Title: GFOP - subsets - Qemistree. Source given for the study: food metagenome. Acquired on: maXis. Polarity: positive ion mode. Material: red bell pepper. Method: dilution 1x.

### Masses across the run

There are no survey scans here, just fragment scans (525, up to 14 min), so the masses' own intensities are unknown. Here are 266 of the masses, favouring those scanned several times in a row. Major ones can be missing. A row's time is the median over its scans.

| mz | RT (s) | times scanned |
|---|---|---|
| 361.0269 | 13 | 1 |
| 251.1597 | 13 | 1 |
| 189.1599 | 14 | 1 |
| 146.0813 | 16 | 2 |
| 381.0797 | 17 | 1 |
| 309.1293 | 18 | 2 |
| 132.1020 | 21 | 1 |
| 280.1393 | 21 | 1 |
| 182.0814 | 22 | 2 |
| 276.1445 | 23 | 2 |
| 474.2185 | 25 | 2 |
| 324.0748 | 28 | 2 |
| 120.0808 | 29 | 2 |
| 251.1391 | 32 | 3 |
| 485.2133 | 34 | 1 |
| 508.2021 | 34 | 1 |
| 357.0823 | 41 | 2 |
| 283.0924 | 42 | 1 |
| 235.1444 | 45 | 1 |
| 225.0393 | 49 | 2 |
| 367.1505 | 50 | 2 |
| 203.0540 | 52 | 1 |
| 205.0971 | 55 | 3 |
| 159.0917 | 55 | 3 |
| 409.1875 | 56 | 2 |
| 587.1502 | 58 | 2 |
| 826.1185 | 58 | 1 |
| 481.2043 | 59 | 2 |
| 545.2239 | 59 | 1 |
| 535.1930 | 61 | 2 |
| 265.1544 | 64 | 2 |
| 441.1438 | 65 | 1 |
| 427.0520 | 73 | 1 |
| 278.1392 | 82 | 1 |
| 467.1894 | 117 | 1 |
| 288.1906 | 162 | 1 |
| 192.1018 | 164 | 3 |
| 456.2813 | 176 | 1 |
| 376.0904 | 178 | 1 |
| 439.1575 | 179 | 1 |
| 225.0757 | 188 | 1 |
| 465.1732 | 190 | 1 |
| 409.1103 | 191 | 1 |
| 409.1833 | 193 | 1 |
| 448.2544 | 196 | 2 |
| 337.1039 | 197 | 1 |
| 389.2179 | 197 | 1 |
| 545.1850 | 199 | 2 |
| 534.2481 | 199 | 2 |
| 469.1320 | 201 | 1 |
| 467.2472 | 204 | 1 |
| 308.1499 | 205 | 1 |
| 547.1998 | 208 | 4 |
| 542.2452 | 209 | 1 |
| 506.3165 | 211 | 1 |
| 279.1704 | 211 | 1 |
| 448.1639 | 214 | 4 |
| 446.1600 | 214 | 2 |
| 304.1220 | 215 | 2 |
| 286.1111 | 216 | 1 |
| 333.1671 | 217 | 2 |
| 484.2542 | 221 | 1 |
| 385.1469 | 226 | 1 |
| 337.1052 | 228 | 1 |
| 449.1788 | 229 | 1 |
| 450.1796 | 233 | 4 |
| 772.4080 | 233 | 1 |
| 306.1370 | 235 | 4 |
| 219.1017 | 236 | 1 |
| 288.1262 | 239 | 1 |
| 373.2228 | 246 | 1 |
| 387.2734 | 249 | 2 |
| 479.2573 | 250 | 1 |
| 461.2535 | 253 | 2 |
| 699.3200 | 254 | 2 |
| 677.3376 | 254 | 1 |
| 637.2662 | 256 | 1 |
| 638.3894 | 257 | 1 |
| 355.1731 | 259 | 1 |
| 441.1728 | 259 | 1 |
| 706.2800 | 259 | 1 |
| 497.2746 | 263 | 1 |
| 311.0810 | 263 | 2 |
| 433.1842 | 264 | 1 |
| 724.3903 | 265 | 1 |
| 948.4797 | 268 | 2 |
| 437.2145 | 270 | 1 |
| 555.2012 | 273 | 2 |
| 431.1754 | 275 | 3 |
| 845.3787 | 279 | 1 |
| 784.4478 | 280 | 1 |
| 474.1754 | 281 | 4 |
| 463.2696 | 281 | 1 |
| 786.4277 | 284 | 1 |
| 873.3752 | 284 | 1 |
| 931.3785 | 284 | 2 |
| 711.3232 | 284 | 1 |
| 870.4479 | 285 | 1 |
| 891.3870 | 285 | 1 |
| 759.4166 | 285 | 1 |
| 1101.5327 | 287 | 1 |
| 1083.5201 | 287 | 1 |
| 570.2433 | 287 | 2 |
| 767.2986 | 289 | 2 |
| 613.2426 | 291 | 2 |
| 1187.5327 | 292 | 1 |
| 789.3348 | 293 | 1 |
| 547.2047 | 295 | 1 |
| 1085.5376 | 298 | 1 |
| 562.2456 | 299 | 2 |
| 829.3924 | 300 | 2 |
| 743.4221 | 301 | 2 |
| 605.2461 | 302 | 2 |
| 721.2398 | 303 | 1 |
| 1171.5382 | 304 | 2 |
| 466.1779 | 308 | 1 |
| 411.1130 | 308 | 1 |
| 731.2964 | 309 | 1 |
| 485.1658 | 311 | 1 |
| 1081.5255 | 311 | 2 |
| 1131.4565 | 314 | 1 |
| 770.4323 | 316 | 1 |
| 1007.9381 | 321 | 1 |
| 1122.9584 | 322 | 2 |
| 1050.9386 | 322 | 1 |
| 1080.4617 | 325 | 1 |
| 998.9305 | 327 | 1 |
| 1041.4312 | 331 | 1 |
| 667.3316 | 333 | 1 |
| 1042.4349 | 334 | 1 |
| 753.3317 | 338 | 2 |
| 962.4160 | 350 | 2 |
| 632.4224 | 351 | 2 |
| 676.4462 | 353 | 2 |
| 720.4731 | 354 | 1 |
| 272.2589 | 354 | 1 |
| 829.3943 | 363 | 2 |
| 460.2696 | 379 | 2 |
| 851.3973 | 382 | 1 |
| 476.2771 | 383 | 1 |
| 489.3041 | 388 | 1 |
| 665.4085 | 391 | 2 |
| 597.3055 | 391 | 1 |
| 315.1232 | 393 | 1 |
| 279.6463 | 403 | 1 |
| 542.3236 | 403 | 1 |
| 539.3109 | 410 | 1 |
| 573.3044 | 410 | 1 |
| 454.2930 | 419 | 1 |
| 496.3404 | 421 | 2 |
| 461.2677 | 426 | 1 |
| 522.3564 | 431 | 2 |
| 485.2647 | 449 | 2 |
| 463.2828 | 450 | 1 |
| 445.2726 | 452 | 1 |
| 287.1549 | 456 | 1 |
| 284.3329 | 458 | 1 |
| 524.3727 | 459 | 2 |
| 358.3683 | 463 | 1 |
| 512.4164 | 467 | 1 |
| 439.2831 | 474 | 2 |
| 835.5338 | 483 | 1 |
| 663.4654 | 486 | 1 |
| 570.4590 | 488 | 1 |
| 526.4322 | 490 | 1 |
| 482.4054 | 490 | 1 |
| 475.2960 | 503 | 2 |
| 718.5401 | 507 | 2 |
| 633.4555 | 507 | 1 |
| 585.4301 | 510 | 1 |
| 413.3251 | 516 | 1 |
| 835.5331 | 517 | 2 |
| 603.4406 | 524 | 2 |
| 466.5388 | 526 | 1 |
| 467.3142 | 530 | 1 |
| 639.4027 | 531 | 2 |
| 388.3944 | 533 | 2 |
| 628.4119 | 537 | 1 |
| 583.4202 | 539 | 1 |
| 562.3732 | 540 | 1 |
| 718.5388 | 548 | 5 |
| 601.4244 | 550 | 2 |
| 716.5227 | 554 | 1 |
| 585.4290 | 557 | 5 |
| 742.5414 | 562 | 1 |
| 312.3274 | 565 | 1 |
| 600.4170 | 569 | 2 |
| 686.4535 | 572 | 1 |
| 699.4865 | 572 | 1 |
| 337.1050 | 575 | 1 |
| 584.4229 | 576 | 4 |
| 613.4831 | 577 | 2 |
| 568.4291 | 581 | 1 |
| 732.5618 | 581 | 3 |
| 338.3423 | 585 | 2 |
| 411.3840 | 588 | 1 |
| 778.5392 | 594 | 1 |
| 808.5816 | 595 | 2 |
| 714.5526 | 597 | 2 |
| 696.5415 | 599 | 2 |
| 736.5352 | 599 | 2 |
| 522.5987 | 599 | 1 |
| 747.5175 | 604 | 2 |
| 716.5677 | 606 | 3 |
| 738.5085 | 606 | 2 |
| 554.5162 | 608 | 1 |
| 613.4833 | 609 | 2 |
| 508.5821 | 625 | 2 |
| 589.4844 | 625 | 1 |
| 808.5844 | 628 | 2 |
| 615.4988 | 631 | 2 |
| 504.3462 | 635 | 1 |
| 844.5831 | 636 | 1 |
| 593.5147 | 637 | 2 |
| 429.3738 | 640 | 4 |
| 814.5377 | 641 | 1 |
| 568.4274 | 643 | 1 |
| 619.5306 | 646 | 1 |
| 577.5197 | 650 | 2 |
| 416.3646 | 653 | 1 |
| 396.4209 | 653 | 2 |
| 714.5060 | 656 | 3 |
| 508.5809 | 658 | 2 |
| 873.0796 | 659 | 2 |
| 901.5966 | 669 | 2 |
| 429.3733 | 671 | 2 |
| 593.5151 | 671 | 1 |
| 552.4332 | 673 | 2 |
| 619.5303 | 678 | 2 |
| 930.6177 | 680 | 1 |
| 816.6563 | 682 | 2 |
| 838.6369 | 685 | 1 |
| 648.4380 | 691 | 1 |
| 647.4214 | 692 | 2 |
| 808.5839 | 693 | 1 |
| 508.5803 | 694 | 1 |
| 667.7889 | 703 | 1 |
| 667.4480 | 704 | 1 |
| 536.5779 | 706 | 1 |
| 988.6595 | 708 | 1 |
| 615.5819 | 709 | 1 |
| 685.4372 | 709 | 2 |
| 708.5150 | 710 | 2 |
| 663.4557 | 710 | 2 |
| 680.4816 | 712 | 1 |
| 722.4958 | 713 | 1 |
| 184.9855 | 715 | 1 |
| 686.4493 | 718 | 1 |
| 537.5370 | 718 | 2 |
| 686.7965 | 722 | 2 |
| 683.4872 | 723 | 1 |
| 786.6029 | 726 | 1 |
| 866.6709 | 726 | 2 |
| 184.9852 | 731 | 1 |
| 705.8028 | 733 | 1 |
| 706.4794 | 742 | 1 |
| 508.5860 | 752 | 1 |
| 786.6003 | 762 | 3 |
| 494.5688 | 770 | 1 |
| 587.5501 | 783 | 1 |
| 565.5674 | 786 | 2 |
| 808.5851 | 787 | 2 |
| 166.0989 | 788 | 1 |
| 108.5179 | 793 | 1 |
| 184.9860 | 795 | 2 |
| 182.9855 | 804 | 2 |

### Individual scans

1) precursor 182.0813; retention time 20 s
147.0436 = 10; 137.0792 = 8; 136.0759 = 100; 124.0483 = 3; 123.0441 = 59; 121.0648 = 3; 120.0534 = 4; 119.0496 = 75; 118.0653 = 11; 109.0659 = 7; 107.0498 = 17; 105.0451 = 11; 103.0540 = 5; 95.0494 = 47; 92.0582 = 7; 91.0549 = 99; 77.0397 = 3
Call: Tyrosine, C9H11NO3, [M+H]+, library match (level 2). SMILES NC(Cc1ccc(O)cc1)C(=O)O. Compound class: Organic acids and derivatives > Carboxylic acids and derivatives.
Fragment ions:
m/z 91.0549 C7H7+ benzyl/tropylium
m/z 95.0494 C6H7O+ (*c1ccc(O)cc1)
m/z 103.0540 C8H7+ (CH5NO3 lost)
m/z 107.0498 C7H7O+ hydroxybenzyl
m/z 109.0659 C7H9O+ (*Cc1ccc(O)cc1)
m/z 118.0653 C8H8N+ (CH2O2 + H2O lost)
m/z 119.0496 C8H7O+ (CH5NO2 lost)
m/z 121.0648 C8H9O+ (CH3NO2 lost)
m/z 123.0441 C7H7O2+ (C2H5NO lost)
m/z 136.0759 C8H10NO+ tyrosine immonium
m/z 147.0436 C9H7O2+ (H2O + NH3 lost)

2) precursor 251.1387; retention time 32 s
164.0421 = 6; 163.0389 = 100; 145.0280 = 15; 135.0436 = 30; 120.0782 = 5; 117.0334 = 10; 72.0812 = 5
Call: Likely Caffeoyl putrescin, NCCCCNC(=O)C=Cc1ccc(O)c(O)c1 (C13H18N2O3, [M+H]+). Estimated probability 0.88. Likely class: Cinnamic acids and derivatives.
Fragment ions:
m/z 72.0812 C4H10N+ (*CCCCN)
m/z 117.0334 C8H5O+
m/z 135.0436 C8H7O2+ (*C=Cc1ccc(O)c(O)c1)
m/z 163.0389 C9H7O3+ caffeoyl acylium
Candidates for C13H18N2O3 [M+H]+, with the chance of each:
88% Caffeoyl putrescin, NCCCCNC(=O)C=Cc1ccc(O)c(O)c1
12% something else

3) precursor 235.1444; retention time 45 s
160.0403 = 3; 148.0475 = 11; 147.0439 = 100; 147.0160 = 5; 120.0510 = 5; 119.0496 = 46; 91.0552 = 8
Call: [M+H]+ of C13H18N2O2; best candidate, uncertain: Coumaroyl putrescin, NCCCCNC(=O)C=Cc1ccc(O)cc1. Estimated probability 0.52. Likely class: Cinnamic acids and derivatives.
Fragment ions:
m/z 91.0552 C7H7+
m/z 119.0496 C8H7O+
m/z 147.0439 C9H7O2+ (C4H12N2 lost)
Candidates for C13H18N2O2 [M+H]+, with the chance of each:
52% Coumaroyl putrescin, NCCCCNC(=O)C=Cc1ccc(O)cc1
48% something else

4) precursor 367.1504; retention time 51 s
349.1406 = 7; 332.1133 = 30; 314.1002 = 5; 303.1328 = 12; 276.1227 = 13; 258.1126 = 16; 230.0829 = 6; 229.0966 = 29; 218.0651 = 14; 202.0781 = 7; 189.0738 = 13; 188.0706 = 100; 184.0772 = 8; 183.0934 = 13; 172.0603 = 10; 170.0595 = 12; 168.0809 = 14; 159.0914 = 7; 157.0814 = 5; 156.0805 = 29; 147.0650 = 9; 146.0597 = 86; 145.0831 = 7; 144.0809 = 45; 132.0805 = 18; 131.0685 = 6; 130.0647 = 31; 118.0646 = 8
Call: [M+H]+ of C17H22N2O7. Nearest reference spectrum 1-beta-D-Glucopyranosyl-L-tryptophan, NC(Cc1cn(C2OC(CO)C(O)C(O)C2O)c2ccccc12)C(=O)O; the fit is partial, so an isomer is as likely. Class: Nucleoside and nucleotide analogues.
Fragment ions:
m/z 118.0646 C8H8N+
m/z 130.0647 C9H8N+
m/z 132.0805 C9H10N+
m/z 144.0809 C10H10N+
m/z 146.0597 C9H8NO+
m/z 156.0805 C11H10N+
m/z 159.0914 C10H11N2+
m/z 168.0809 C12H10N+
m/z 170.0595 C11H8NO+
m/z 172.0603 C7H10NO4+
m/z 188.0706 C11H10NO2+
m/z 218.0651 C8H12NO6+
m/z 229.0966 C13H13N2O2+
m/z 258.1126 C15H16NO3+
m/z 276.1227 C15H18NO4+ (C2H5NO3 lost)
m/z 303.1328 C16H19N2O4+ (CH2O2 + H2O lost)
m/z 332.1133 C17H18NO6+ (H2O + NH3 lost)

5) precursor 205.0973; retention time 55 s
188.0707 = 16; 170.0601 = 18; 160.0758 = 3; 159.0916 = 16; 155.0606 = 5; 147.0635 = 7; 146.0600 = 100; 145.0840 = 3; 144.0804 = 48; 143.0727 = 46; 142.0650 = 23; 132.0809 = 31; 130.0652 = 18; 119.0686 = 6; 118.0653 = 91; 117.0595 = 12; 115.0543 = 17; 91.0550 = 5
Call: C11H12N2O2, seen as [M+H]+. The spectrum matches Tryptophan, NC(Cc1c[nH]c2ccccc12)C(=O)O (MSI level 2). (Organoheterocyclic compounds > Indoles and derivatives).
Fragment ions:
m/z 91.0550 C7H7+
m/z 115.0543 C9H7+ (C2H6N2O2 lost)
m/z 118.0653 C8H8N+ (*c1c[nH]c2ccccc12)
m/z 130.0652 C9H8N+ indolylmethyl (quinolinium)
m/z 132.0809 C9H10N+ (*Cc1c[nH]c2ccccc12)
m/z 142.0650 C10H8N+ (CH5NO2 lost)
m/z 143.0727 C10H9N+•
m/z 144.0804 C10H10N+ (CH3NO2 lost)
m/z 146.0600 C9H8NO+ (C2H5NO lost)
m/z 159.0916 C10H11N2+ tryptophan immonium
m/z 170.0601 C11H8NO+ (H2O + NH3 lost)
m/z 188.0707 C11H10NO2+ (NH3 lost)

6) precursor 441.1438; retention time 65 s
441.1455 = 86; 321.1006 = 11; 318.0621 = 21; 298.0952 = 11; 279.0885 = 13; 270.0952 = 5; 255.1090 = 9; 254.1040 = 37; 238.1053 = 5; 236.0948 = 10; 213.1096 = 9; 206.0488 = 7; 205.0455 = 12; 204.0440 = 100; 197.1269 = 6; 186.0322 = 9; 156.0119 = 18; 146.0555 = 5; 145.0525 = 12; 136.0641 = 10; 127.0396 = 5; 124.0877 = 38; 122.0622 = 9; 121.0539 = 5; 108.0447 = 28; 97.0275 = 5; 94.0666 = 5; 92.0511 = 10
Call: Likely Cc1cc(C)nc(NS(=O)(=O)c2ccc(NC3OC(CO)C(O)C(O)C3O)cc2)n1 (C18H24N4O7S, [M+H]+). Estimated probability 0.74. Likely class: Benzene and substituted derivatives.
Fragment ions:
m/z 108.0447 C6H6NO+
m/z 124.0877 C6H10N3+ (*Nc1nc(C)cc(C)n1)
m/z 127.0396 C6H7O3+
m/z 136.0641 C7H8N2O+•
m/z 145.0525 C9H7NO+•
m/z 156.0119 C6H6NO2S+
m/z 236.0948 C9H18NO4S+
m/z 270.0952 C16H16NOS+
m/z 279.0885 C15H11N4O2+
m/z 298.0952 C10H20NO7S+
m/z 318.0621 C15H12NO7+
m/z 441.1455 C18H25N4O7S+ (precursor)
Candidates for C18H24N4O7S [M+H]+, with the chance of each:
74% Cc1cc(C)nc(NS(=O)(=O)c2ccc(NC3OC(CO)C(O)C(O)C3O)cc2)n1
26% something else

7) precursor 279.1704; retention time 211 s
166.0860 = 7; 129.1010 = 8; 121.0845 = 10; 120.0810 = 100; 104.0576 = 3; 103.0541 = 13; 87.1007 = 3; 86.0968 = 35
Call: Tentatively H-Phe-Leu-OH, CC(C)CC(NC(=O)C(N)Cc1ccccc1)C(=O)O or a related isomer (C15H22N2O3, [M+H]+). Estimated probability 0.54. Likely class: Carboxylic acids and derivatives.
Fragment ions:
m/z 86.0968 C5H12N+
m/z 103.0541 C8H7+
m/z 120.0810 C8H10N+
m/z 166.0860 C9H12NO2+

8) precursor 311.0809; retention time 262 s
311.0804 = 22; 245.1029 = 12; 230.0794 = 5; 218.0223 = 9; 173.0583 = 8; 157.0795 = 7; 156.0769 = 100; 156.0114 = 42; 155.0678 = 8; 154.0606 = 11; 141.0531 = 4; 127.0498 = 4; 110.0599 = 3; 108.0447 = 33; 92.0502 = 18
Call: Likely Sulfadimethoxine, COc1cc(NS(=O)(=O)c2ccc(N)cc2)nc(OC)n1 (C12H14N4O4S, [M+H]+). Estimated probability 0.79. Likely class: Benzene and substituted derivatives.
Fragment ions:
m/z 92.0502 C6H6N+ (*c1ccc(N)cc1)
m/z 108.0447 C6H6NO+
m/z 154.0606 C6H8N3O2+ (*Nc1cc(OC)nc(OC)n1)
m/z 156.0114 C6H6NO2S+ (*S(=O)(=O)c1ccc(N)cc1)
m/z 156.0769 C6H10N3O2+ (*Nc1cc(OC)nc(OC)n1)
m/z 218.0223 C6H8N3O4S+ (*S(=O)(=O)Nc1cc(OC)nc(OC)n1)
m/z 245.1029 C12H13N4O2+ (H2O2S lost)
m/z 311.0804 C12H15N4O4S+ (precursor)
Candidates for C12H14N4O4S [M+H]+, with the chance of each:
79% Sulfadimethoxine, COc1cc(NS(=O)(=O)c2ccc(N)cc2)nc(OC)n1
9% sulphamoprine, COc1cc(OC)nc(NS(=O)(=O)c2ccc(N)cc2)n1
5% Sulfadoxine, COc1ncnc(NS(=O)(=O)c2ccc(N)cc2)c1OC
7% something else

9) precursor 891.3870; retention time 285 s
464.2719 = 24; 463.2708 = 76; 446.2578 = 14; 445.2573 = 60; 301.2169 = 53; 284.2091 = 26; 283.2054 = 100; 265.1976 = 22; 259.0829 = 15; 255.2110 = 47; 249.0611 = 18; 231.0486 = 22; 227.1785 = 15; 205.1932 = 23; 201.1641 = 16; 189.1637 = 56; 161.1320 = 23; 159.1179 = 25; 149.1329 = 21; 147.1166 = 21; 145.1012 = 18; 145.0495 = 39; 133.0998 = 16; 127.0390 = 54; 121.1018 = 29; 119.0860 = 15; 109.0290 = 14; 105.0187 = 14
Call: Tentatively C=C1CC23CCC4C(C)(C(=O)OC5OC(COC(=O)CC(=O)O)C(O)C(O)C5O)CCCC4(C)C2CCC1(OC1OC(CO)C(O)C(O)C1OC1OC(CO)C(O)C(O)C1O)C3 or a related isomer (C41H62O21, [M+H]+). Estimated probability 0.52. Likely class: Prenol lipids.
Fragment ions:
m/z 105.0187 C3H5O4+
m/z 109.0290 C6H5O2+
m/z 119.0860 C9H11+
m/z 121.1018 C9H13+
m/z 127.0390 C6H7O3+
m/z 145.0495 C6H9O4+
m/z 145.1012 C11H13+
m/z 147.1166 C11H15+
m/z 149.1329 C11H17+
m/z 159.1179 C12H15+
m/z 161.1320 C12H17+
m/z 189.1637 C14H21+
m/z 201.1641 C15H21+
m/z 227.1785 C17H23+
m/z 249.0611 C9H13O8+
m/z 255.2110 C19H27+
m/z 283.2054 C20H27O+
m/z 301.2169 C20H29O2+
m/z 445.2573 C26H37O6+
m/z 463.2708 C26H39O7+
Candidates for C41H62O21 [M+H]+, with the chance of each:
18% C=C1CC23CCC4C(C)(C(=O)OC5OC(COC(=O)CC(=O)O)C(O)C(O)C5O)CCCC4(C)C2CCC1(OC1OC(CO)C(O)C(O)C1OC1OC(CO)C(O)C(O)C1O)C3
8% C=C1CC23CCC4C(C)(C(=O)OC5OC(CO)C(O)C(O)C5O)CCCC4(C)C2CCC1(OC1OC(CO)C(O)C(O)C1OC1OC(COC(=O)CC(=O)O)C(O)C(O)C1O)C3
74% something else

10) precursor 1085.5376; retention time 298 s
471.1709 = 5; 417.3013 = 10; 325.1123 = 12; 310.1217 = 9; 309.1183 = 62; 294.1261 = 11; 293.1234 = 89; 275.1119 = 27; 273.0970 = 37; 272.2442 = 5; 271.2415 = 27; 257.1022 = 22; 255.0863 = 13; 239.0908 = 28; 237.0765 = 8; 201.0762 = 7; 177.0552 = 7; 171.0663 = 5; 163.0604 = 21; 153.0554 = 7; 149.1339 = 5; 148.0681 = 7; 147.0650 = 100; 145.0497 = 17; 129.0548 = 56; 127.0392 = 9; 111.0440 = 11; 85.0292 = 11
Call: Capsianoside ii, C50H84O25, [M+H]+, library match (level 2). SMILES C=CC(C)(CCC=C(C)CCC=C(C)CCC=C(C)COC1OC(C)C(O)C(OC2OC(COC3OC(C)C(O)C(O)C3O)C(O)C(O)C2O)C1O)OC1OC(CO)C(O)C(O)C1OC1OC(CO)C(O)C(O)C1O Stereochemistry is not determined. (Prenol lipids).
Fragment ions:
m/z 85.0292 C4H5O2+
m/z 111.0440 C6H7O2+
m/z 127.0392 C6H7O3+
m/z 129.0548 C6H9O3+
m/z 145.0497 C6H9O4+
m/z 147.0650 C6H11O4+
m/z 153.0554 C8H9O3+
m/z 163.0604 C6H11O5+
m/z 171.0663 C8H11O4+
m/z 201.0762 C9H13O5+
m/z 237.0765 C12H13O5+
m/z 239.0908 C12H15O5+
m/z 255.0863 C12H15O6+
m/z 257.1022 C12H17O6+
m/z 271.2415 C20H31+
m/z 273.0970 C12H17O7+
m/z 275.1119 C12H19O7+
m/z 293.1234 C12H21O8+
m/z 309.1183 C12H21O9+
m/z 325.1123 C12H21O10+
m/z 417.3013 C26H41O4+
m/z 471.1709 C18H31O14+

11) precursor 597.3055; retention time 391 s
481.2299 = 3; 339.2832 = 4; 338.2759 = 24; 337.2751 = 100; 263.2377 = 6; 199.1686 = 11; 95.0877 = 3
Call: A weak lead: LPI 18:2, C27H49O12P, [M+H]+. Estimated probability 0.64.
Fragment ions:
m/z 199.1686 C12H23O2+
m/z 263.2377 C18H31O+
m/z 337.2751 C21H37O3+

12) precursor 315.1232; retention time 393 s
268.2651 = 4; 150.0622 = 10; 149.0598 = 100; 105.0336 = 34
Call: [M+H]+ of C18H18O5; probably Diethylene glycol dibenzoate, O=C(OCCOCCOC(=O)c1ccccc1)c1ccccc1 or a near isomer. Estimated probability 0.89.
Fragment ions:
m/z 105.0336 C7H5O+
m/z 149.0598 C9H9O2+
Candidates for C18H18O5 [M+H]+, with the chance of each:
42% Diethylene glycol dibenzoate, O=C(OCCOCCOC(=O)c1ccccc1)c1ccccc1
58% something else

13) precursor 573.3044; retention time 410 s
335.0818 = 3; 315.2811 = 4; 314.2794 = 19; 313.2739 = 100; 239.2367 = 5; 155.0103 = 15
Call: Likely the lipid LPI 16:0 (C25H49O12P, [M+H]+). Estimated probability 0.89.
Fragment ions:
m/z 155.0103 C3H8O5P+
m/z 239.2367 C16H31O+
m/z 313.2739 C19H37O3+

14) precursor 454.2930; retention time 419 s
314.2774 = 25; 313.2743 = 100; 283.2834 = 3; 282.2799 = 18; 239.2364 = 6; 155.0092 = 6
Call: Fragments are those of a lysophosphatidylethanolamine. Mass fits LPE 16:0, C21H44NO7P, as [M+H]+.
Fragment ions:
m/z 239.2364 C16H31O+
m/z 282.2799 C18H36NO+
m/z 313.2743 C19H37O3+

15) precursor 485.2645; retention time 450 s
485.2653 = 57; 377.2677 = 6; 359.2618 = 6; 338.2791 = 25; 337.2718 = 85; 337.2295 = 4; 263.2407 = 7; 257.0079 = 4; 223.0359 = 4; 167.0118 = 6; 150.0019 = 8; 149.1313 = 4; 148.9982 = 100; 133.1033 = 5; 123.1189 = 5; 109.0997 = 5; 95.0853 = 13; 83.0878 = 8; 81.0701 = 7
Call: Tentatively CCCCCC=CCC=CCCCCCCCC(=O)OCC(O)COP(=O)(O)OCC or a related isomer (C23H43O7P, [M+Na]+). Estimated probability 0.52. Likely class: Glycerophospholipids.
Fragment ions:
m/z 81.0701 C6H9+
m/z 95.0853 C7H11+
m/z 148.9982 C2H7NaO4P+
m/z 337.2718 C19H38NaO3+
m/z 485.2653 C23H43NaO7P+ (precursor)
Candidates for C23H43O7P [M+Na]+, with the chance of each:
35% CCCCCC=CCC=CCCCCCCCC(=O)OCC(O)COP(=O)(O)OCC
7% CCCCCC=CCC=CCCCCCCCC(=O)OCC(O)COP(=O)(OC)OC (in silico)
58% something else

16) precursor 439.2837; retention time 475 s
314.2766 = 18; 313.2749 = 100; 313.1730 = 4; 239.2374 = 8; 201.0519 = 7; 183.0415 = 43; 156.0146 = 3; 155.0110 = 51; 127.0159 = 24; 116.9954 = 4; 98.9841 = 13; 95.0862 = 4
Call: Tentatively CCCCCCCCCCCCCCCC(=O)OCC(O)COP(=O)(O)OCC or a related isomer (C21H43O7P, [M+H]+). Estimated probability 0.69. Likely class: Glycerophospholipids.
Fragment ions:
m/z 95.0862 C7H11+
m/z 98.9841 H4O4P+
m/z 127.0159 C2H8O4P+
m/z 155.0110 C3H8O5P+
m/z 183.0415 C5H12O5P+
m/z 201.0519 C5H14O6P+
m/z 239.2374 C16H31O+
m/z 313.2749 C19H37O3+

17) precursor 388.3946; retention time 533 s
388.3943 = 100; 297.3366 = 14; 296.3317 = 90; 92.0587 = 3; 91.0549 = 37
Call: N-Benzyldimethylstearyl ammonium, CCCCCCCCCCCCCCCCCC[N+](C)(C)Cc1ccccc1 or a close isomer (C27H50N, [M]+). Estimated probability 0.96. Likely class: Benzene and substituted derivatives.
Fragment ions:
m/z 91.0549 C7H7+
m/z 296.3317 C20H42N+ (C7H8 lost)
m/z 388.3943 C27H50N+ (precursor)

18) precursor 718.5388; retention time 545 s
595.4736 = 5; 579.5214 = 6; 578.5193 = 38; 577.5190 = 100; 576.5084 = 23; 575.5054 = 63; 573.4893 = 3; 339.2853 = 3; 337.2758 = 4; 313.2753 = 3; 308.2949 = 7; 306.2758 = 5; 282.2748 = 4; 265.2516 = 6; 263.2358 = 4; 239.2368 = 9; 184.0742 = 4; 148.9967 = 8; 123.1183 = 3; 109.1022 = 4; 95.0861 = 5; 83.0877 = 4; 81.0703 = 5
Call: [M+H]+ of PE 34:1, C39H76NO8P (rule-based lipid annotation).
Fragment ions:
m/z 81.0703 C6H9+
m/z 95.0861 C7H11+
m/z 239.2368 C16H31O+
m/z 265.2516 C18H33O+
m/z 308.2949 C20H38NO+
m/z 575.5054 C37H67O4+
m/z 577.5190 C37H69O4+

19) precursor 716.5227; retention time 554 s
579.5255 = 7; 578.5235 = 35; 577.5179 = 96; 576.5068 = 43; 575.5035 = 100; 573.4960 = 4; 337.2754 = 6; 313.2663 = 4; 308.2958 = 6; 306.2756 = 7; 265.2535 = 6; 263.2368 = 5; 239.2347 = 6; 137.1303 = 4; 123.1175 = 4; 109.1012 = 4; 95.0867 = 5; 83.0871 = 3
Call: Fragments are those of a phosphatidylethanolamine. Mass fits PE 34:2, C39H74NO8P, as [M+H]+.
Fragment ions:
m/z 109.1012 C8H13+
m/z 263.2368 C18H31O+
m/z 265.2535 C18H33O+
m/z 308.2958 C20H38NO+
m/z 337.2754 C21H37O3+
m/z 575.5035 C37H67O4+
m/z 577.5179 C37H69O4+

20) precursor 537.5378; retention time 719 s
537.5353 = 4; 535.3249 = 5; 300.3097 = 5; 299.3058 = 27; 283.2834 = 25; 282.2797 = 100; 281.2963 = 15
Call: Tentatively N-[2-(hexadecanoylamino)ethyl]hexadecanamide, CCCCCCCCCCCCCCCC(=O)NCCNC(=O)CCCCCCCCCCCCCCC or a related isomer (C34H68N2O2, [M+H]+). Estimated probability 0.68. Likely class: Fatty Acyls.
Fragment ions:
m/z 281.2963 C18H37N2+
m/z 282.2797 C18H36NO+
m/z 299.3058 C18H39N2O+
m/z 537.5353 C34H69N2O2+ (precursor)

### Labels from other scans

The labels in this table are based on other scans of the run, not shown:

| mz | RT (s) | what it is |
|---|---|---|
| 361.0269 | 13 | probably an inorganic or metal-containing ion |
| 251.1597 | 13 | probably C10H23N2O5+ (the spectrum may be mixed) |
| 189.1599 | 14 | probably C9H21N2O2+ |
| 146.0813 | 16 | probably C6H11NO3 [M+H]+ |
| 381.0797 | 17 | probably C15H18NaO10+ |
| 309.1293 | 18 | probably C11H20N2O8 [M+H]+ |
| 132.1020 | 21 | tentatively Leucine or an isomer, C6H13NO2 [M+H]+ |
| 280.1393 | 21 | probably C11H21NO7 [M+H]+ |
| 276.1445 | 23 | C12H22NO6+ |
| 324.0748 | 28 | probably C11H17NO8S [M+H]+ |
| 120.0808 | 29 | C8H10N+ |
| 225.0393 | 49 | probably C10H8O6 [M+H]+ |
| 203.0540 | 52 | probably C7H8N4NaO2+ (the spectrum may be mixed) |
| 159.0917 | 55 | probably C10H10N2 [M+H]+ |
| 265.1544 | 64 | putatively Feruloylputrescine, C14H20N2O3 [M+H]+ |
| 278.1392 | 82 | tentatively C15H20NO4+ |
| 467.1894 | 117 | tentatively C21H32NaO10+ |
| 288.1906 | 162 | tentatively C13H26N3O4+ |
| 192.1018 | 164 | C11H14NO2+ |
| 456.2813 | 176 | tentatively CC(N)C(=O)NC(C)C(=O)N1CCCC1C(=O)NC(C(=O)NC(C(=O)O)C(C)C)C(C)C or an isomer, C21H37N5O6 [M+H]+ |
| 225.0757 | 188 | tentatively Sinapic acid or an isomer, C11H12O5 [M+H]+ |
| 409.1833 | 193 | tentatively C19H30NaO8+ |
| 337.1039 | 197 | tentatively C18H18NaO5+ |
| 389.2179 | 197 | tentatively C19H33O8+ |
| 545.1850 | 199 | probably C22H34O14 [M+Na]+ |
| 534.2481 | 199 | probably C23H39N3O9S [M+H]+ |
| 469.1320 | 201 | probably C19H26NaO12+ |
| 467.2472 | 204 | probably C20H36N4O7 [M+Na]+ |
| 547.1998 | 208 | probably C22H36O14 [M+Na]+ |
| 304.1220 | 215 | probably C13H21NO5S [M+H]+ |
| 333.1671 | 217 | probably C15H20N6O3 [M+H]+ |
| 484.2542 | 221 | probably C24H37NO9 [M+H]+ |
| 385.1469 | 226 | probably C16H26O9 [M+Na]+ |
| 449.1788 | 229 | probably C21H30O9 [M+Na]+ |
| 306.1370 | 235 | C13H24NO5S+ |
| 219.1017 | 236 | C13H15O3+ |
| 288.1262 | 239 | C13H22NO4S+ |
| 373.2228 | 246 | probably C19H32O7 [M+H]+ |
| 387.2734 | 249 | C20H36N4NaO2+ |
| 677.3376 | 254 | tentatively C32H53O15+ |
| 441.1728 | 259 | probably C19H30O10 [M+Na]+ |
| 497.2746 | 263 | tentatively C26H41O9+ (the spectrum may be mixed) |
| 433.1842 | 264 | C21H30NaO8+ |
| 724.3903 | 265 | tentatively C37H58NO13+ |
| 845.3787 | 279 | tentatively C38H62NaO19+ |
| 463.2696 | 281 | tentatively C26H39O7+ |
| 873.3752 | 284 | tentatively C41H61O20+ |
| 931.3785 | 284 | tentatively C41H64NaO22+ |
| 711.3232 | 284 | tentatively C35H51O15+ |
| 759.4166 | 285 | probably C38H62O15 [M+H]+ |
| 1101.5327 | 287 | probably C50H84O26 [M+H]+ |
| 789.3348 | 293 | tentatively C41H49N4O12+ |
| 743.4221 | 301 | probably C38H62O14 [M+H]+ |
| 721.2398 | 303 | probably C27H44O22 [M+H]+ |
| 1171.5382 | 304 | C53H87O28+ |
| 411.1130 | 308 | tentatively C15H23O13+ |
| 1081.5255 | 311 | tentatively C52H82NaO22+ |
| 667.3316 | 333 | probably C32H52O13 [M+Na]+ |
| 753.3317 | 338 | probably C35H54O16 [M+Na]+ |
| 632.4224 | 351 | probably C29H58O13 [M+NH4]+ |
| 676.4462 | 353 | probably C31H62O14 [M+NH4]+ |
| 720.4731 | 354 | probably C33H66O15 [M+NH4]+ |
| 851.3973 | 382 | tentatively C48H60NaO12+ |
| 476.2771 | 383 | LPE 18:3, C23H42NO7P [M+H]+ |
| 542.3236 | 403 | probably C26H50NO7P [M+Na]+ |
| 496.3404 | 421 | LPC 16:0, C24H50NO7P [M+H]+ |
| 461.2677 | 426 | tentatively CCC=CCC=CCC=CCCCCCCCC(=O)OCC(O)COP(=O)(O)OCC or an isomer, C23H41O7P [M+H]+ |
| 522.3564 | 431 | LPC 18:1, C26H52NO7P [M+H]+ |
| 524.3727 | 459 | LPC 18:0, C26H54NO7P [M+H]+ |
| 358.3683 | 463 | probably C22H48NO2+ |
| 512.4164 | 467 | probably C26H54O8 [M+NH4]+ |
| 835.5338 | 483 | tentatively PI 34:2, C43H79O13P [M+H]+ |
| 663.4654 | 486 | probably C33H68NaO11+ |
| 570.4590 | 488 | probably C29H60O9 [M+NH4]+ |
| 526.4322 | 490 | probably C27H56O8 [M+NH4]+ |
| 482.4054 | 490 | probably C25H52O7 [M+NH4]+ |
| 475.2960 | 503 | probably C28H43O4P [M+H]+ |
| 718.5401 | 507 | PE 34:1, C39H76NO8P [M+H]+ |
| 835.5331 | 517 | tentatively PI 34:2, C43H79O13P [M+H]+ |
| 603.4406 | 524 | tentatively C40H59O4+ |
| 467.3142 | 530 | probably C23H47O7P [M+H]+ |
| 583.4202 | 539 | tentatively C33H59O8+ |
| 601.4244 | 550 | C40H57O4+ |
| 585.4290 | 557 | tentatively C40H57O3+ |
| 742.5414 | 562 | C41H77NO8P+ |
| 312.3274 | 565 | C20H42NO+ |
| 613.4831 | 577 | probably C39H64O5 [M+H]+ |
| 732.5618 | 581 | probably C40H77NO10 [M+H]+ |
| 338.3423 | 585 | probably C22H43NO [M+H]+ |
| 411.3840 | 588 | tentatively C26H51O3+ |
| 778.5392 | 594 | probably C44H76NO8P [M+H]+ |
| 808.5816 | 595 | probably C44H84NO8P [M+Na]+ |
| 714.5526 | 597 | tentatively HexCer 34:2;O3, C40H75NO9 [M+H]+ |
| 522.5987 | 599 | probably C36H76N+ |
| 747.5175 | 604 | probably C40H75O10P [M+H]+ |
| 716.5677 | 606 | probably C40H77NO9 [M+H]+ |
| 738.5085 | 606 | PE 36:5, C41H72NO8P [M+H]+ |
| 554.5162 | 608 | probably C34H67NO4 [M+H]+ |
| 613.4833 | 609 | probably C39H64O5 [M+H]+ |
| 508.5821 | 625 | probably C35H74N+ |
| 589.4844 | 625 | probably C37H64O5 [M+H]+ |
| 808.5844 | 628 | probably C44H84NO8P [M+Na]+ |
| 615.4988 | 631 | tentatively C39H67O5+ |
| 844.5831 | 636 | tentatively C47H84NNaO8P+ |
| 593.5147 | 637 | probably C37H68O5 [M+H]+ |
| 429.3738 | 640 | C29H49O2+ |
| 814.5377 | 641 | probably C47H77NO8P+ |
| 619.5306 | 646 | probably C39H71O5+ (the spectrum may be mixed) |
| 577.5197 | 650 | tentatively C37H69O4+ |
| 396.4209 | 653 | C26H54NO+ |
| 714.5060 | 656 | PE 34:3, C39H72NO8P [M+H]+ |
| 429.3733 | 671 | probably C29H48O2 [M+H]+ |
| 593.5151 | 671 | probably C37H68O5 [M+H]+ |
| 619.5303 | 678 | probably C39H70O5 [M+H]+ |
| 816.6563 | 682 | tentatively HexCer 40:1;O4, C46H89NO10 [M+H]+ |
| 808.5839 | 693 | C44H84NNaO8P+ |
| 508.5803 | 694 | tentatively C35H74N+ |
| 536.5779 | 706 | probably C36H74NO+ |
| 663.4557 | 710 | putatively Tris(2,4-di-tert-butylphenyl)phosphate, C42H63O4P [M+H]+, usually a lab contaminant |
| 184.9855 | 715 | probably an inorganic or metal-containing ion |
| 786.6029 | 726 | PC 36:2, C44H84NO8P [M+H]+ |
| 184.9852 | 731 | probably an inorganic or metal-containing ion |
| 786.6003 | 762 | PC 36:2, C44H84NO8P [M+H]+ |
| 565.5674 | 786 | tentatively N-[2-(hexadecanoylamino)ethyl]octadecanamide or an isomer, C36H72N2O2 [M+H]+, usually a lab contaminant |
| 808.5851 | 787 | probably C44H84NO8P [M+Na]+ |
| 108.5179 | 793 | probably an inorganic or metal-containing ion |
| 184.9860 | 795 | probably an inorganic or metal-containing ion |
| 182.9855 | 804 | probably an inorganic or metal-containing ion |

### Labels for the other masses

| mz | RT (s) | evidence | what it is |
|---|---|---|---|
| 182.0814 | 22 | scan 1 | putatively Tyrosine, C9H11NO3 [M+H]+ |
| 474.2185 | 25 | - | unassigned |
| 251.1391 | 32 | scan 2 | likely Caffeoyl putrescin, C13H18N2O3 [M+H]+ |
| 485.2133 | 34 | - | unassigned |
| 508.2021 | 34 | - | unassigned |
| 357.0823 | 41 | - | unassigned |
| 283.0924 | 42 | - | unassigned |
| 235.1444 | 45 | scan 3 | tentatively Coumaroyl putrescin, C13H18N2O2 [M+H]+ |
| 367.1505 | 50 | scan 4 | tentatively 1-beta-D-Glucopyranosyl-L-tryptophan or an isomer, C17H22N2O7 [M+H]+ |
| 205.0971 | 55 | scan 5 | putatively Tryptophan, C11H12N2O2 [M+H]+ |
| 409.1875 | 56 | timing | probably [2M+H]+ of the molecule that gives 205.0971 (putatively Tryptophan) |
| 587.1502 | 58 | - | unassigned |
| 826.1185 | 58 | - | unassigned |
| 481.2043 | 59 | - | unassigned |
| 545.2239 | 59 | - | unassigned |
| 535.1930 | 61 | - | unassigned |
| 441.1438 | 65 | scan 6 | likely Cc1cc(C)nc(NS(=O)(=O)c2ccc(NC3OC(CO)C(O)C(O)C3O)cc2)n1, C18H24N4O7S [M+H]+ |
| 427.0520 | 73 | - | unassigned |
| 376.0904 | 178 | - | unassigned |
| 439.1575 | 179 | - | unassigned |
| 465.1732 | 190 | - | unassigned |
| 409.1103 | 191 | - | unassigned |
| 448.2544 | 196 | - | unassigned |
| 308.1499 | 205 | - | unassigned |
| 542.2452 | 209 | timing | probably [M+NH4]+ of the molecule that gives 547.1998 (C22H36O14) |
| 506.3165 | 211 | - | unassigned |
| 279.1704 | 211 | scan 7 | tentatively H-Phe-Leu-OH or an isomer, C15H22N2O3 [M+H]+ |
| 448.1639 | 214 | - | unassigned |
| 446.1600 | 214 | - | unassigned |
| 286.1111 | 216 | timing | probably [M+H-H2O]+ of the molecule that gives 304.1220 (C13H21NO5S) |
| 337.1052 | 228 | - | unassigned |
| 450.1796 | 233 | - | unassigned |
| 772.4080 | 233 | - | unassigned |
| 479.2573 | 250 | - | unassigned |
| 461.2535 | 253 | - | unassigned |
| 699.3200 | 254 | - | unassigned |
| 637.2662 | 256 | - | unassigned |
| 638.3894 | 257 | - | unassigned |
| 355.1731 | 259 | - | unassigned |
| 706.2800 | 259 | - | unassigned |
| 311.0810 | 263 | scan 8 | likely Sulfadimethoxine, C12H14N4O4S [M+H]+, often an added standard |
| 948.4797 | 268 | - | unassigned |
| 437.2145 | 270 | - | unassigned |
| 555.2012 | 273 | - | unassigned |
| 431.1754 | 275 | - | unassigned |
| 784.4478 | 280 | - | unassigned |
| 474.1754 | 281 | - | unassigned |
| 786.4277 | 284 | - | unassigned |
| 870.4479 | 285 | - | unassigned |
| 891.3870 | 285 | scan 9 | tentatively C=C1CC23CCC4C(C)(C(=O)OC5OC(COC(=O)CC(=O)O)C(O)C(O)C5O)CCCC4(C)C2CCC1(OC1OC(CO)C(O)C(O)C1OC1OC(CO)C(O)C(O)C1O)C3 or an isomer, C41H62O21 [M+H]+ |
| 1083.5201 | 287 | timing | probably [M+H-H2O]+ of the molecule that gives 1101.5327 (C50H84O26) |
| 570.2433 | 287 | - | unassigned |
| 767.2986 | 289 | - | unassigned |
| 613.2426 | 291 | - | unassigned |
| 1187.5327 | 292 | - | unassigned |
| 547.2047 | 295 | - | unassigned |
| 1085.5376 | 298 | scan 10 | putatively Capsianoside ii or an isomer, C50H84O25 [M+H]+ |
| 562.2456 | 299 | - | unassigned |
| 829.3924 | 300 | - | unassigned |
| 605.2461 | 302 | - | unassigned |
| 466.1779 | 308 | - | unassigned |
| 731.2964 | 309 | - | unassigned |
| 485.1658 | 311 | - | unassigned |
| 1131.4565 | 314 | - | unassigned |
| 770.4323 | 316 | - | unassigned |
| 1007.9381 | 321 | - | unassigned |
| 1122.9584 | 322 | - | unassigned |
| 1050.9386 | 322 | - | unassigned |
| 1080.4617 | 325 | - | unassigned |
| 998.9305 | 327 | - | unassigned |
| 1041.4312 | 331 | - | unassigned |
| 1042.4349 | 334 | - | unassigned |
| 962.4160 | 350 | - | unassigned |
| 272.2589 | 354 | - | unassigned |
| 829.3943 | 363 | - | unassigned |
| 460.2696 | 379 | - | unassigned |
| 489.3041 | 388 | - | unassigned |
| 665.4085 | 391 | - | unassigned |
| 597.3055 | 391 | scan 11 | tentatively LPI 18:2, C27H49O12P [M+H]+ |
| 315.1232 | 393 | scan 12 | likely Diethylene glycol dibenzoate or an isomer, C18H18O5 [M+H]+, usually a lab contaminant |
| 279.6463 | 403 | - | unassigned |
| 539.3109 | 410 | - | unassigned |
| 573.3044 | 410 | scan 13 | likely LPI 16:0, C25H49O12P [M+H]+ |
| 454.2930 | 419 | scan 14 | LPE 16:0, C21H44NO7P [M+H]+ |
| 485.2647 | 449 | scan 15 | tentatively CCCCCC=CCC=CCCCCCCCC(=O)OCC(O)COP(=O)(O)OCC or an isomer, C23H43O7P [M+Na]+ |
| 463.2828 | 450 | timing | probably [M+H]+ of the molecule that gives 485.2647 (tentatively CCCCCC=CCC=CCCCCCCCC(=O)OCC(O)COP(=O)(O)OCC or an isomer) |
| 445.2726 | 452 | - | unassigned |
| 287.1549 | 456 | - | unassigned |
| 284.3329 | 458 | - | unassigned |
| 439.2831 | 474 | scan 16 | tentatively CCCCCCCCCCCCCCCC(=O)OCC(O)COP(=O)(O)OCC or an isomer, C21H43O7P [M+H]+ |
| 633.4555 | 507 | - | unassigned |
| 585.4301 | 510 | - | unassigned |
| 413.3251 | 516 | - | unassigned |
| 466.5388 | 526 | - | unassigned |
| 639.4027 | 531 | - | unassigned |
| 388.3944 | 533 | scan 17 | N-Benzyldimethylstearyl ammonium or an isomer, C27H50N [M]+, usually a lab contaminant |
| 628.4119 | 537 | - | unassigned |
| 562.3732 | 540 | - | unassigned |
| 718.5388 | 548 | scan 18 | PE 34:1, C39H76NO8P [M+H]+ |
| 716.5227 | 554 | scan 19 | PE 34:2, C39H74NO8P [M+H]+ |
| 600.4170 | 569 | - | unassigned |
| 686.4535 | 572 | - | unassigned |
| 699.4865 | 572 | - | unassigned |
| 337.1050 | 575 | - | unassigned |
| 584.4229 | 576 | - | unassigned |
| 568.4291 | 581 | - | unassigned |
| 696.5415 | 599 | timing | probably [M+H-H2O]+ of the molecule that gives 714.5526 (tentatively HexCer 34:2;O3) |
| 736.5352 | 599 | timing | probably [M+Na]+ of the molecule that gives 714.5526 (tentatively HexCer 34:2;O3) |
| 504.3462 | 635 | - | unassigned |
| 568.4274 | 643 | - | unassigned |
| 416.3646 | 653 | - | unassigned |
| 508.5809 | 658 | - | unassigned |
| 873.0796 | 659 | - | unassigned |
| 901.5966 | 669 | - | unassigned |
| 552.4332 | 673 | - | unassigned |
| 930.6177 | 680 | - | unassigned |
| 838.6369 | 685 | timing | probably [M+Na]+ of the molecule that gives 816.6563 (tentatively HexCer 40:1;O4) |
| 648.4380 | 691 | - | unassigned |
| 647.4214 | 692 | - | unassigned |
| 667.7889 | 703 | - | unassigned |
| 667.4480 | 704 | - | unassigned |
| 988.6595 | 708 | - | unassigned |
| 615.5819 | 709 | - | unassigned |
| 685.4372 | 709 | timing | probably [M+Na]+ of the molecule that gives 663.4557 (putatively Tris(2,4-di-tert-butylphenyl)phosphate), usually a lab contaminant |
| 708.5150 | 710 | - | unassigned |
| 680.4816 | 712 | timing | probably [M+NH4]+ of the molecule that gives 663.4557 (putatively Tris(2,4-di-tert-butylphenyl)phosphate), usually a lab contaminant |
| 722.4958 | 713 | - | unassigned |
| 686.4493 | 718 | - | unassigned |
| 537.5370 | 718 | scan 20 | tentatively N-[2-(hexadecanoylamino)ethyl]hexadecanamide or an isomer, C34H68N2O2 [M+H]+, usually a lab contaminant |
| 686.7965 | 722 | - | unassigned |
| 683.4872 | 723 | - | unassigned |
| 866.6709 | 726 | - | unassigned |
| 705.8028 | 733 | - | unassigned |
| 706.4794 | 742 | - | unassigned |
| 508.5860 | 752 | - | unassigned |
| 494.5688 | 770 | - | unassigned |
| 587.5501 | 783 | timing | probably [M+Na]+ of the molecule that gives 565.5674 (tentatively N-[2-(hexadecanoylamino)ethyl]octadecanamide or an isomer), usually a lab contaminant |
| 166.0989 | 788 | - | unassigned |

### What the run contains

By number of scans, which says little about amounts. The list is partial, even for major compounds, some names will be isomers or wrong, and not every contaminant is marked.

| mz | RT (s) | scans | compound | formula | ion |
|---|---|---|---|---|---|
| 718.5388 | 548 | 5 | PE 34:1 | C39H76NO8P | [M+H]+ |
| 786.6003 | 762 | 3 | PC 36:2 | C44H84NO8P | [M+H]+ |
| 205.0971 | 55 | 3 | putatively Tryptophan | C11H12N2O2 | [M+H]+ |
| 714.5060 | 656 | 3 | PE 34:3 | C39H72NO8P | [M+H]+ |
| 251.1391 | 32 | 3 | likely Caffeoyl putrescin | C13H18N2O3 | [M+H]+ |
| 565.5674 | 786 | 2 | tentatively N-[2-(hexadecanoylamino)ethyl]octadecanamide or an isomer, usually a lab contaminant | C36H72N2O2 | [M+H]+ |
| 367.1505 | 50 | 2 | tentatively 1-beta-D-Glucopyranosyl-L-tryptophan or an isomer | C17H22N2O7 | [M+H]+ |
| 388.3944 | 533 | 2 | N-Benzyldimethylstearyl ammonium or an isomer, usually a lab contaminant | C27H50N | [M]+ |
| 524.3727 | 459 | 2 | LPC 18:0 | C26H54NO7P | [M+H]+ |
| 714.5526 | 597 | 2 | tentatively HexCer 34:2;O3 | C40H75NO9 | [M+H]+ |
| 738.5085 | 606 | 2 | PE 36:5 | C41H72NO8P | [M+H]+ |
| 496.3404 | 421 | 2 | LPC 16:0 | C24H50NO7P | [M+H]+ |
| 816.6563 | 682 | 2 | tentatively HexCer 40:1;O4 | C46H89NO10 | [M+H]+ |
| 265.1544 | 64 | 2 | putatively Feruloylputrescine | C14H20N2O3 | [M+H]+ |
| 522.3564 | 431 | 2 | LPC 18:1 | C26H52NO7P | [M+H]+ |
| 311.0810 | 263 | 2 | likely Sulfadimethoxine, often an added standard | C12H14N4O4S | [M+H]+ |
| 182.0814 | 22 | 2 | putatively Tyrosine | C9H11NO3 | [M+H]+ |
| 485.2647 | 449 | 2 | tentatively CCCCCC=CCC=CCCCCCCCC(=O)OCC(O)COP(=O)(O)OCC or an isomer | C23H43O7P | [M+Na]+ |
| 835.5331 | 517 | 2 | tentatively PI 34:2 | C43H79O13P | [M+H]+ |
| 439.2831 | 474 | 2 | tentatively CCCCCCCCCCCCCCCC(=O)OCC(O)COP(=O)(O)OCC or an isomer | C21H43O7P | [M+H]+ |
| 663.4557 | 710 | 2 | putatively Tris(2,4-di-tert-butylphenyl)phosphate, usually a lab contaminant | C42H63O4P | [M+H]+ |
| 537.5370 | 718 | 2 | tentatively N-[2-(hexadecanoylamino)ethyl]hexadecanamide or an isomer, usually a lab contaminant | C34H68N2O2 | [M+H]+ |
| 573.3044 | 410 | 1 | likely LPI 16:0 | C25H49O12P | [M+H]+ |
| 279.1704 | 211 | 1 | tentatively H-Phe-Leu-OH or an isomer | C15H22N2O3 | [M+H]+ |
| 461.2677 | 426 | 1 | tentatively CCC=CCC=CCC=CCCCCCCCC(=O)OCC(O)COP(=O)(O)OCC or an isomer | C23H41O7P | [M+H]+ |
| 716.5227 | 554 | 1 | PE 34:2 | C39H74NO8P | [M+H]+ |
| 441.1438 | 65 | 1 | likely Cc1cc(C)nc(NS(=O)(=O)c2ccc(NC3OC(CO)C(O)C(O)C3O)cc2)n1 | C18H24N4O7S | [M+H]+ |
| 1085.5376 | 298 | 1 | putatively Capsianoside ii or an isomer | C50H84O25 | [M+H]+ |
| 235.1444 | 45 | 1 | tentatively Coumaroyl putrescin | C13H18N2O2 | [M+H]+ |
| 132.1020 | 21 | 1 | tentatively Leucine or an isomer | C6H13NO2 | [M+H]+ |
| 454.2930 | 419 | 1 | LPE 16:0 | C21H44NO7P | [M+H]+ |
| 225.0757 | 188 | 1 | tentatively Sinapic acid or an isomer | C11H12O5 | [M+H]+ |
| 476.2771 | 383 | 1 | LPE 18:3 | C23H42NO7P | [M+H]+ |
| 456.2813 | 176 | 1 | tentatively CC(N)C(=O)NC(C)C(=O)N1CCCC1C(=O)NC(C(=O)NC(C(=O)O)C(C)C)C(C)C or an isomer | C21H37N5O6 | [M+H]+ |
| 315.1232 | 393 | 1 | likely Diethylene glycol dibenzoate or an isomer, usually a lab contaminant | C18H18O5 | [M+H]+ |
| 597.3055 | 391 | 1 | tentatively LPI 18:2 | C27H49O12P | [M+H]+ |
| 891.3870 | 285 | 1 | tentatively C=C1CC23CCC4C(C)(C(=O)OC5OC(COC(=O)CC(=O)O)C(O)C(O)C5O)CCCC4(C)C2CCC1(OC1OC(CO)C(O)C(O)C1OC1OC(CO)C(O)C(O)C1O)C3 or an isomer | C41H62O21 | [M+H]+ |